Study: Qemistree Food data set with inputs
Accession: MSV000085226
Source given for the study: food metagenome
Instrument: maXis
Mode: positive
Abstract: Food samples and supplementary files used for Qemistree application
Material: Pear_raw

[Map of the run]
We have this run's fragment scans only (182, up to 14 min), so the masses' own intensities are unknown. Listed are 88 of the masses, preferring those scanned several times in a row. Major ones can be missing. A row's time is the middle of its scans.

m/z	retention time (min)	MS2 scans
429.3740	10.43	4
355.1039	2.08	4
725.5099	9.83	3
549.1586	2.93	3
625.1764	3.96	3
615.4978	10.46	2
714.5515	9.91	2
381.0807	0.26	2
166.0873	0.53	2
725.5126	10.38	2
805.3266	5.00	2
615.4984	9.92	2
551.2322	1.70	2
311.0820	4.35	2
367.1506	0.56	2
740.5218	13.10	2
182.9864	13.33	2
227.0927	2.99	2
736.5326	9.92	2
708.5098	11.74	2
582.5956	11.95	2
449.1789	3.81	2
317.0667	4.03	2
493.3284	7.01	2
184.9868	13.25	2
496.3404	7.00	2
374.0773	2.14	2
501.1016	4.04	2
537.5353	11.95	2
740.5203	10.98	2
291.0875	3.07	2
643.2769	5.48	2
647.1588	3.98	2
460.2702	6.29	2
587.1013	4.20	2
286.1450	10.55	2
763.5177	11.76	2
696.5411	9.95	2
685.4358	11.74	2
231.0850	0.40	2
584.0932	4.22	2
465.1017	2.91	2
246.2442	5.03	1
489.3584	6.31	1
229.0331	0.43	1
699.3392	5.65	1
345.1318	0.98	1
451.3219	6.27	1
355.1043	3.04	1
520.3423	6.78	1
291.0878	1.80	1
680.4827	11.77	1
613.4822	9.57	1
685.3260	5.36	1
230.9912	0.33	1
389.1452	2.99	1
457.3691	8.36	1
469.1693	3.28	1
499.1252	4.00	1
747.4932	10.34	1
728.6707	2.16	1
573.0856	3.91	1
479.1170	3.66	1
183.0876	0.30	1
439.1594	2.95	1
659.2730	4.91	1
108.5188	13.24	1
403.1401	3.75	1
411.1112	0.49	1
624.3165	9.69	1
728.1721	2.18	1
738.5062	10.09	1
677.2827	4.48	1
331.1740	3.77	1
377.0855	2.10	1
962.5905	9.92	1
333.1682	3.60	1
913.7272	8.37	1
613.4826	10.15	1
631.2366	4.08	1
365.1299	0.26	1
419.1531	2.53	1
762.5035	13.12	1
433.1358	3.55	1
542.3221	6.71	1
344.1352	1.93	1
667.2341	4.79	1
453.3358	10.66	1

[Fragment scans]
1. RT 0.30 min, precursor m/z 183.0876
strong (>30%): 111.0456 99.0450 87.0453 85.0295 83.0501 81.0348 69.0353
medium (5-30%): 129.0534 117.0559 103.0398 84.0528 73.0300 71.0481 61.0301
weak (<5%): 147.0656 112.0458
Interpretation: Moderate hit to Mannitol, OCC(O)C(O)C(O)C(O)CO; C6H14O6 as [M+H]+. The formula is firmer than the structure.
Assigned peaks: m/z 73.0300 C3H5O2+ | m/z 81.0348 C5H5O+ | m/z 83.0501 C5H7O+ | m/z 85.0295 C4H5O2+ | m/z 87.0453 C4H7O2+ | m/z 99.0450 C5H7O2+ | m/z 103.0398 C4H7O3+ | m/z 111.0456 C6H7O2+ | m/z 117.0559 C5H9O3+ | m/z 147.0656 C6H11O4+ (loss of 2 H2O)

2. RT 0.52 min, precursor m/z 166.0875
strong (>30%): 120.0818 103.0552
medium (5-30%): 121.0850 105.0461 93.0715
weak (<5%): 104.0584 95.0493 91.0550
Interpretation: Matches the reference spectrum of Phenylalanine. Formula C9H11NO2, ion [M+H]+, structure NC(Cc1ccccc1)C(=O)O.
Assigned peaks: m/z 91.0550 C7H7+ benzyl/tropylium | m/z 93.0715 C7H9+ (loss of C2H3NO2) | m/z 95.0493 C6H7O+ (loss of C3H5NO) | m/z 103.0552 C8H7+ (loss of CH5NO2) | m/z 120.0818 C8H10N+ phenylalanine immonium

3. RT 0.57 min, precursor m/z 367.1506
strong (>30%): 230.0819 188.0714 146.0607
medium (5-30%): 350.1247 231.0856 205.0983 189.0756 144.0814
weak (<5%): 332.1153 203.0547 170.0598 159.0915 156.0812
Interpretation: Ion C17H23N2O7+, likely [M+H]+ of C17H22N2O7; structure open. Estimated probability 0.99.
Assigned peaks: m/z 144.0814 C10H10N+ | m/z 146.0607 C9H8NO+ | m/z 156.0812 C11H10N+ | m/z 188.0714 C11H10NO2+ (loss of C6H13NO5) | m/z 205.0983 C11H13N2O2+ (loss of C6H10O5) | m/z 230.0819 C13H12NO3+ (loss of C4H11NO4) | m/z 332.1153 C17H18NO6+ (loss of H2O + NH3) | m/z 350.1247 C17H20NO7+ (loss of NH3)
Chance of each structure for C17H22N2O7 [M+H]+: Tryptophan 2-C-mannoside, NC(Cc1c(C2OC(CO)C(O)C(O)C2O)[nH]c2ccccc12)C(=O)O (0.29) | 1-beta-D-Glucopyranosyl-L-tryptophan, NC(Cc1cn(C2OC(CO)C(O)C(O)C2O)c2ccccc12)C(=O)O (0.09) | NC(Cc1c[nH]c2ccccc12)C(=O)OC1C(O)OC(CO)C(O)C1O (0.04) | not listed (0.58)

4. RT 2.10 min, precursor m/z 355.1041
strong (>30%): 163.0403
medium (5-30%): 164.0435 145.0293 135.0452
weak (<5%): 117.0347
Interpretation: [M+H]+ of Chlorogenic Acid (C16H18O9); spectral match. O=C(C=Cc1ccc(O)c(O)c1)OC1CC(O)(C(=O)O)CC(O)C1O Ambiguous: Cryptochlorogenic acid (O=C(C=Cc1ccc(O)c(O)c1)OC1C(O)CC(O)(C(=O)O)CC1O) fits too.
Assigned peaks: m/z 117.0347 C8H5O+ | m/z 135.0452 C8H7O2+ | m/z 145.0293 C9H5O2+ | m/z 163.0403 C9H7O3+ (loss of C7H12O6)

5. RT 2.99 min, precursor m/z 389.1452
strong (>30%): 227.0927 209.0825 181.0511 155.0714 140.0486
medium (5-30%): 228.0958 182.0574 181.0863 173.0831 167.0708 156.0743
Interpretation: Tentatively COc1cc(C(=O)CCOC2OC(CO)C(O)C(O)C2O)cc(OC)c1O or a related isomer (C17H24O10, [M+H]+). Estimated probability 0.51.
Assigned peaks: m/z 140.0486 C7H8O3+• | m/z 155.0714 C8H11O3+ | m/z 167.0708 C9H11O3+ | m/z 173.0831 C8H13O4+ | m/z 181.0511 C9H9O4+ | m/z 209.0825 C11H13O4+ (loss of C6H12O6) | m/z 227.0927 C11H15O5+ (loss of C6H10O5)
Chance of each structure for C17H24O10 [M+H]+: COc1cc(C(=O)CCOC2OC(CO)C(O)C(O)C2O)cc(OC)c1O (0.22) | not listed (0.78)

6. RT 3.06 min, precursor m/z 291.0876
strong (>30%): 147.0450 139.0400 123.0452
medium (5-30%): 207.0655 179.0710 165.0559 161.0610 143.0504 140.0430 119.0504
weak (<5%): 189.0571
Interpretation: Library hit: epicatechin; C15H14O6; [M+H]+; O1c2cc(O)cc(O)c2CC(O)C1c1ccc(O)c(O)c1. Could also be 3`,4,4`,5,7-Pentahydroxyflavan (Oc1cc(O)c2c(c1)OC(c1ccc(O)c(O)c1)CC2O).
Assigned peaks: m/z 119.0504 C8H7O+ (loss of C7H8O5) | m/z 123.0452 C7H7O2+ (loss of C8H8O4) | m/z 139.0400 C7H7O3+ (loss of C8H8O3) | m/z 143.0504 C10H7O+ (loss of C5H8O5) | m/z 147.0450 C9H7O2+ (loss of C6H8O4) | m/z 161.0610 C10H9O2+ (loss of C5H6O4) | m/z 165.0559 C9H9O3+ (loss of C6H6O3) | m/z 179.0710 C10H11O3+ (loss of C5H4O3) | m/z 189.0571 C11H9O3+ (loss of C4H6O3)

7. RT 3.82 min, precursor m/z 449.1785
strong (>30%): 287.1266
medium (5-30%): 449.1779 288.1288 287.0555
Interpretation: Ion C21H30NaO9+, likely [M+Na]+ of C21H30O9; structure open. Estimated probability 0.93.
Assigned peaks: m/z 287.0555 C13H12NaO6+ (loss of C8H18O3) | m/z 287.1266 C15H20NaO4+ (loss of C6H10O5) | m/z 449.1779 C21H30NaO9+ precursor

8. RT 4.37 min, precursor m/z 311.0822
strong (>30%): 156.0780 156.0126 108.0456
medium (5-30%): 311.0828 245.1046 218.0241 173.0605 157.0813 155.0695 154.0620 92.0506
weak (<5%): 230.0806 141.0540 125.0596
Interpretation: Likely Sulfadimethoxine, COc1cc(NS(=O)(=O)c2ccc(N)cc2)nc(OC)n1 (C12H14N4O4S, [M+H]+). Estimated probability 0.79. Class: Benzene and substituted derivatives.
Assigned peaks: m/z 92.0506 C6H6N+ | m/z 108.0456 C6H6NO+ | m/z 154.0620 C6H8N3O2+ (loss of C6H7NO2S) | m/z 156.0126 C6H6NO2S+ (loss of C6H9N3O2) | m/z 156.0780 C6H10N3O2+ (loss of C6H5NO2S) | m/z 218.0241 C6H8N3O4S+ (loss of C6H7N) | m/z 245.1046 C12H13N4O2+ (loss of H2O2S) | m/z 311.0828 C12H15N4O4S+ precursor
Chance of each structure for C12H14N4O4S [M+H]+: Sulfadimethoxine, COc1cc(NS(=O)(=O)c2ccc(N)cc2)nc(OC)n1 (0.79) | sulphamoprine, COc1cc(OC)nc(NS(=O)(=O)c2ccc(N)cc2)n1 (0.09) | Sulfadoxine, COc1ncnc(NS(=O)(=O)c2ccc(N)cc2)c1OC (0.05) | not listed (0.07)

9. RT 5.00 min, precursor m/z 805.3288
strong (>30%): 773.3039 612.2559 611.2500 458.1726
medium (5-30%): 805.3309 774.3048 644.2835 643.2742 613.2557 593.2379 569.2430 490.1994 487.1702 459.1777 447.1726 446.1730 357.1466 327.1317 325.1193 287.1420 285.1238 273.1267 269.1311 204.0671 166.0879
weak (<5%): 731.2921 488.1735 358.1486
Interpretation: Formula C41H48N4O13, ion [M+H]+. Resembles Ep-PxB-5 (C1(=Cc2[nH]c(C3c4[nH]c(Cc5[nH]c(C=O)c(C)c5CCOC5OC(CO)C(O)C(O)C5O)c(C)c4C(=O)C3C(=O)OC)c(CCC(=O)O)c2C)NC(=O)C(C=C)=C1C) but not peak for peak; possibly an isomer.
Assigned peaks: m/z 166.0879 C9H12NO2+ | m/z 204.0671 C11H10NO3+ | m/z 269.1311 C16H17N2O2+ | m/z 273.1267 C15H17N2O3+ | m/z 287.1420 C16H19N2O3+ | m/z 325.1193 C18H17N2O4+ | m/z 357.1466 C19H21N2O5+ | m/z 446.1730 C25H24N3O5+ | m/z 487.1702 C19H27N4O11+ | m/z 490.1994 C27H28N3O6+ | m/z 643.2742 C39H37N3O6+• | m/z 805.3309 C41H49N4O13+ precursor

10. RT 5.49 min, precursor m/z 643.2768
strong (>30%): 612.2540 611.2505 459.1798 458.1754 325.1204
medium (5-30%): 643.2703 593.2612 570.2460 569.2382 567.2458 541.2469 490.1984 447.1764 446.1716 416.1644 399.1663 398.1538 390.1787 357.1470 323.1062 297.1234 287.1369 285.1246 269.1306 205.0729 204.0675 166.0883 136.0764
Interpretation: [M+H]+ of C35H38N4O8; best candidate, uncertain: Ep-PxB-6, C=CC1=C(C)C(=Cc2[nH]c(C3c4[nH]c(Cc5[nH]c(C=O)c(C)c5CCO)c(C)c4C(=O)C3C(=O)OC)c(CCC(=O)O)c2C)NC1=O. Estimated probability 0.68.
Assigned peaks: m/z 136.0764 C8H10NO+ | m/z 166.0883 C9H12NO2+ | m/z 204.0675 C11H10NO3+ | m/z 269.1306 C16H17N2O2+ | m/z 285.1246 C16H17N2O3+ | m/z 287.1369 C11H19N4O5+ | m/z 323.1062 C18H15N2O4+ | m/z 325.1204 C18H17N2O4+ | m/z 357.1470 C19H21N2O5+ | m/z 398.1538 C24H20N3O3+ | m/z 416.1644 C24H22N3O4+ | m/z 458.1754 C26H24N3O5+ (loss of C9H15NO3)
Chance of each structure for C35H38N4O8 [M+H]+: Ep-PxB-6, C=CC1=C(C)C(=Cc2[nH]c(C3c4[nH]c(Cc5[nH]c(C=O)c(C)c5CCO)c(C)c4C(=O)C3C(=O)OC)c(CCC(=O)O)c2C)NC1=O (0.68) | not listed (0.32)

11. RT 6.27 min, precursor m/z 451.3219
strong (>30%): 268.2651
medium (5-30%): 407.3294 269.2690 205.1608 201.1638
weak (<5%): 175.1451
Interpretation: Tentatively CCCCCCCCCCCCCC(=O)NCCC[N+](C)(C)CC(O)CS(=O)(=O)[O-] or a related isomer (C22H46N2O5S, [M+H]+). Estimated probability 0.64.
Assigned peaks: m/z 175.1451 C8H19N2O2+ | m/z 205.1608 C14H21O+ | m/z 268.2651 C17H34NO+ (loss of C5H13NO4S)

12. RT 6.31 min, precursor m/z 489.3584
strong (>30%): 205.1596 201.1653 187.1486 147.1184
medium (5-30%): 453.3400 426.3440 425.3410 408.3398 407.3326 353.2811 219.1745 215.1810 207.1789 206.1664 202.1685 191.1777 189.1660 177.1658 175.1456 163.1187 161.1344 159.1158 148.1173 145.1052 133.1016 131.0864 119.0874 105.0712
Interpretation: C30H48O5, [M+H]+: euscaphic acid or an isomer (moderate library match). CC1CCC2(C(=O)O)CCC3(C)C(=CCC4C5(C)CC(O)C(O)C(C)(C)C5CCC43C)C2C1(C)O.
Assigned peaks: m/z 105.0712 C8H9+ | m/z 119.0874 C9H11+ | m/z 131.0864 C10H11+ | m/z 133.1016 C10H13+ | m/z 147.1184 C11H15+ | m/z 161.1344 C12H17+ | m/z 177.1658 C13H21+ | m/z 189.1660 C14H21+ | m/z 201.1653 C15H21+ | m/z 205.1596 C14H21O+ | m/z 407.3326 C29H43O+ | m/z 453.3400 C30H45O3+ (loss of 2 H2O)

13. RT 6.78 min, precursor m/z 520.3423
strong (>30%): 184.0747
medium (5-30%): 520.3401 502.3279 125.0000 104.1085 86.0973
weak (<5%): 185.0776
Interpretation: Fragments are those of a lysophosphatidylcholine. Mass fits LPC 18:2, C26H50NO7P, as [M+H]+. Double-bond position and branching are not determined.
Assigned peaks: m/z 86.0973 C5H12N+ | m/z 104.1085 C5H14NO+ | m/z 125.0000 C2H6O4P+ | m/z 184.0747 C5H15NO4P+ | m/z 520.3401 C26H51NO7P+ precursor

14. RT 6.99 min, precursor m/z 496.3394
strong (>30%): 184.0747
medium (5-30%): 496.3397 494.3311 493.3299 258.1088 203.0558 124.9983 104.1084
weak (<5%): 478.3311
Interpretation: Fragments are those of a lysophosphatidylcholine. Mass fits LPC 16:0, C24H50NO7P, as [M+H]+.
Assigned peaks: m/z 104.1084 C5H14NO+ | m/z 184.0747 C5H15NO4P+ | m/z 478.3311 C24H49NO6P+ (loss of H2O) | m/z 496.3397 C24H51NO7P+ precursor

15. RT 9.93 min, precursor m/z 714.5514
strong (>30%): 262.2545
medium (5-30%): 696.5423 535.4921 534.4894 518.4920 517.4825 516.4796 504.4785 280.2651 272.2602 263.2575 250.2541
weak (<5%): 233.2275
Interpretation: A weak lead: HexCer 34:2;O3, C40H75NO9, [M+H]+. Estimated probability 0.53.
Assigned peaks: m/z 233.2275 C17H29+ | m/z 250.2541 C17H32N+ | m/z 262.2545 C18H32N+ | m/z 272.2602 C16H34NO2+ | m/z 280.2651 C18H34NO+

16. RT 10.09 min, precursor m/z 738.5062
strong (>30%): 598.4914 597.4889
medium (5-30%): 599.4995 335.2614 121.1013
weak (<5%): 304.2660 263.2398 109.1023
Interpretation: Level 3: PE 36:5 | C41H72NO8P | [M+H]+.
Assigned peaks: m/z 109.1023 C8H13+ | m/z 121.1013 C9H13+ | m/z 263.2398 C18H31O+ | m/z 304.2660 C20H34NO+ | m/z 335.2614 C21H35O3+

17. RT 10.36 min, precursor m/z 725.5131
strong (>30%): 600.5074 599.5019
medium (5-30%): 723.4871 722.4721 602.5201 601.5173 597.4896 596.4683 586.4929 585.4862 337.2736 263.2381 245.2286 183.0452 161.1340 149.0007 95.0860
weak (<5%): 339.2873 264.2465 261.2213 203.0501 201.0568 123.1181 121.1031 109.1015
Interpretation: Ion C41H74O8P+, likely [M+H]+ of C41H73O8P; structure open. Estimated probability 0.95.
Assigned peaks: m/z 95.0860 C7H11+ | m/z 109.1015 C8H13+ | m/z 121.1031 C9H13+ | m/z 123.1181 C9H15+ | m/z 149.0007 C4H6O4P+ | m/z 161.1340 C12H17+ | m/z 183.0452 C12H7O2+ | m/z 201.0568 C12H9O3+ | m/z 245.2286 C18H29+ | m/z 263.2381 C18H31O+

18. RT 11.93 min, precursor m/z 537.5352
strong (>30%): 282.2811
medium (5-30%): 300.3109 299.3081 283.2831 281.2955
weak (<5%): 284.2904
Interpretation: Tentatively N-[2-(hexadecanoylamino)ethyl]hexadecanamide, CCCCCCCCCCCCCCCC(=O)NCCNC(=O)CCCCCCCCCCCCCCC or a related isomer (C34H68N2O2, [M+H]+). Estimated probability 0.68.
Assigned peaks: m/z 282.2811 C18H36NO+ | m/z 299.3081 C18H39N2O+

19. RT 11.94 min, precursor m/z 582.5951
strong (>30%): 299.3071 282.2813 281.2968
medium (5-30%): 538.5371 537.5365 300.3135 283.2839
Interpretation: [M+NH4]+ of C36H72N2O2; probably N-[2-(hexadecanoylamino)ethyl]octadecanamide, CCCCCCCCCCCCCCCCCC(=O)NCCNC(=O)CCCCCCCCCCCCCCC or a near isomer. Estimated probability 0.71.
Assigned peaks: m/z 281.2968 C18H37N2+ | m/z 282.2813 C18H36NO+ | m/z 299.3071 C18H39N2O+

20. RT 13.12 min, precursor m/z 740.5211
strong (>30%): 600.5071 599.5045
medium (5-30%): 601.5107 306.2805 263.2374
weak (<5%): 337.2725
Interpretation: phosphatidylethanolamine; PE 36:4; C41H74NO8P; [M+H]+. Only the total of carbons and double bonds is known.
Assigned peaks: m/z 306.2805 C20H36NO+

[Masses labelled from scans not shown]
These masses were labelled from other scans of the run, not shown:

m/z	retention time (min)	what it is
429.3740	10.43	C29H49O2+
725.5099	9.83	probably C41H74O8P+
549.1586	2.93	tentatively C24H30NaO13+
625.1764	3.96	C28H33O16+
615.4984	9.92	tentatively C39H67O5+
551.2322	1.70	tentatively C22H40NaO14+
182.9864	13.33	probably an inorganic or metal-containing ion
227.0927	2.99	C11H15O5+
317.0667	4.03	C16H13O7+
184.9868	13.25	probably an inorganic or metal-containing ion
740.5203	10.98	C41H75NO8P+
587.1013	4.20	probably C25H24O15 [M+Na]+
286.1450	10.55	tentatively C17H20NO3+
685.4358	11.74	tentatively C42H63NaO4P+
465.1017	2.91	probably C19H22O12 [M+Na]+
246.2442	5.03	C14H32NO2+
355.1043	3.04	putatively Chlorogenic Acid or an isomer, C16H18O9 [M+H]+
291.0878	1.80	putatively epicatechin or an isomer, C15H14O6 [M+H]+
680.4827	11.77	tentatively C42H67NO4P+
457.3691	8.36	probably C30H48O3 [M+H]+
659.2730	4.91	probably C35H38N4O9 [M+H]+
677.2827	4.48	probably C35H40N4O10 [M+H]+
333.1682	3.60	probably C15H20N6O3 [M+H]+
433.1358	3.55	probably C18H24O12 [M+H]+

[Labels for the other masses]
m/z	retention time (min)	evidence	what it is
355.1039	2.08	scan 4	putatively Chlorogenic Acid or an isomer, C16H18O9 [M+H]+
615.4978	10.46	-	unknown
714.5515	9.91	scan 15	tentatively HexCer 34:2;O3, C40H75NO9 [M+H]+
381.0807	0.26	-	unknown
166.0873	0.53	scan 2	putatively Phenylalanine, C9H11NO2 [M+H]+
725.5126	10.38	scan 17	probably C41H73O8P [M+H]+
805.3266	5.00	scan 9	tentatively Ep-PxB-5 or an isomer, C41H48N4O13 [M+H]+
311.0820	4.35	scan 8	likely Sulfadimethoxine, C12H14N4O4S [M+H]+, often an added standard
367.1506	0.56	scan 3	probably C17H22N2O7 [M+H]+
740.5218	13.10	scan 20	PE 36:4, C41H74NO8P [M+H]+
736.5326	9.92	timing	probably [M+Na]+ of the molecule that gives 714.5515 (tentatively HexCer 34:2;O3)
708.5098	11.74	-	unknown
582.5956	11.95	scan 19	likely N-[2-(hexadecanoylamino)ethyl]octadecanamide or an isomer, C36H72N2O2 [M+NH4]+, usually a lab contaminant
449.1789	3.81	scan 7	probably C21H30O9 [M+Na]+
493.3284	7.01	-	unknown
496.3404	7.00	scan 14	LPC 16:0, C24H50NO7P [M+H]+
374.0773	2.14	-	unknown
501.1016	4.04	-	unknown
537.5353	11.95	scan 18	tentatively N-[2-(hexadecanoylamino)ethyl]hexadecanamide or an isomer, C34H68N2O2 [M+H]+, usually a lab contaminant
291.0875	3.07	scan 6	putatively epicatechin or an isomer, C15H14O6 [M+H]+
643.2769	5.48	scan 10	tentatively Ep-PxB-6, C35H38N4O8 [M+H]+
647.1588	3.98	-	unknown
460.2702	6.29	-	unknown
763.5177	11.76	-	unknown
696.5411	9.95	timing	probably [M+H-H2O]+ of the molecule that gives 714.5515 (tentatively HexCer 34:2;O3)
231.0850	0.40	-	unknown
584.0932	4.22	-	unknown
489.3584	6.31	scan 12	tentatively euscaphic acid or an isomer, C30H48O5 [M+H]+
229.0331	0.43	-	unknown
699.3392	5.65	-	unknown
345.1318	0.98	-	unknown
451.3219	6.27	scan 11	tentatively CCCCCCCCCCCCCC(=O)NCCC[N+](C)(C)CC(O)CS(=O)(=O)[O-] or an isomer, C22H46N2O5S [M+H]+, usually a lab contaminant
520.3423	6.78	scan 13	LPC 18:2, C26H50NO7P [M+H]+
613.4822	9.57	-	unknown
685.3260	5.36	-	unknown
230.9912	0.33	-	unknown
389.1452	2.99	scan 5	tentatively COc1cc(C(=O)CCOC2OC(CO)C(O)C(O)C2O)cc(OC)c1O or an isomer, C17H24O10 [M+H]+
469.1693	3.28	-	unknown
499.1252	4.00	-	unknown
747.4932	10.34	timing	probably [M+Na]+ of the molecule that gives 725.5126 (C41H73O8P)
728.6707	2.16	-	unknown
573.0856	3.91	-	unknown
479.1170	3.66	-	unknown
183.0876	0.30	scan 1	tentatively Mannitol or an isomer, C6H14O6 [M+H]+
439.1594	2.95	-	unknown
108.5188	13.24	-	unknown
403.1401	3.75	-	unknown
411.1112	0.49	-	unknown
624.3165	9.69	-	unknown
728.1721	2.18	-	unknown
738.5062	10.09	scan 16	PE 36:5, C41H72NO8P [M+H]+
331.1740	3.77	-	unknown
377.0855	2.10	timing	probably [M+Na]+ of the molecule that gives 355.1039 (putatively Chlorogenic Acid or an isomer)
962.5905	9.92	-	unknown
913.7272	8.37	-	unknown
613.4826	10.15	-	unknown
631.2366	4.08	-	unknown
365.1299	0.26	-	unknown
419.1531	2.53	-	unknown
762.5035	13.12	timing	probably [M+Na]+ of the molecule that gives 740.5218 (PE 36:4)
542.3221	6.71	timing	probably [M+Na]+ of the molecule that gives 520.3423 (LPC 18:2)
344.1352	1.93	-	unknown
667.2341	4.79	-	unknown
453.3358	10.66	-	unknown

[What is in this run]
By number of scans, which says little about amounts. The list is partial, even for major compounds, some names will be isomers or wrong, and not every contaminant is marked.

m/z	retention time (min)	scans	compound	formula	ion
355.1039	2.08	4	putatively Chlorogenic Acid or an isomer	C16H18O9	[M+H]+
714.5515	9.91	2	tentatively HexCer 34:2;O3	C40H75NO9	[M+H]+
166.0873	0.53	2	putatively Phenylalanine	C9H11NO2	[M+H]+
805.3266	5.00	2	tentatively Ep-PxB-5 or an isomer	C41H48N4O13	[M+H]+
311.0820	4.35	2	likely Sulfadimethoxine, often an added standard	C12H14N4O4S	[M+H]+
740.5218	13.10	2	PE 36:4	C41H74NO8P	[M+H]+
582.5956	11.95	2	likely N-[2-(hexadecanoylamino)ethyl]octadecanamide or an isomer, usually a lab contaminant	C36H72N2O2	[M+NH4]+
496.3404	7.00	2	LPC 16:0	C24H50NO7P	[M+H]+
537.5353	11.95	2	tentatively N-[2-(hexadecanoylamino)ethyl]hexadecanamide or an isomer, usually a lab contaminant	C34H68N2O2	[M+H]+
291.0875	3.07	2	putatively epicatechin or an isomer	C15H14O6	[M+H]+
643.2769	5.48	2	tentatively Ep-PxB-6	C35H38N4O8	[M+H]+
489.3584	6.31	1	tentatively euscaphic acid or an isomer	C30H48O5	[M+H]+
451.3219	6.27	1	tentatively CCCCCCCCCCCCCC(=O)NCCC[N+](C)(C)CC(O)CS(=O)(=O)[O-] or an isomer, usually a lab contaminant	C22H46N2O5S	[M+H]+
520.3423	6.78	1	LPC 18:2	C26H50NO7P	[M+H]+
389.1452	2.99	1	tentatively COc1cc(C(=O)CCOC2OC(CO)C(O)C(O)C2O)cc(OC)c1O or an isomer	C17H24O10	[M+H]+
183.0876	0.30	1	tentatively Mannitol or an isomer	C6H14O6	[M+H]+
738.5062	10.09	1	PE 36:5	C41H72NO8P	[M+H]+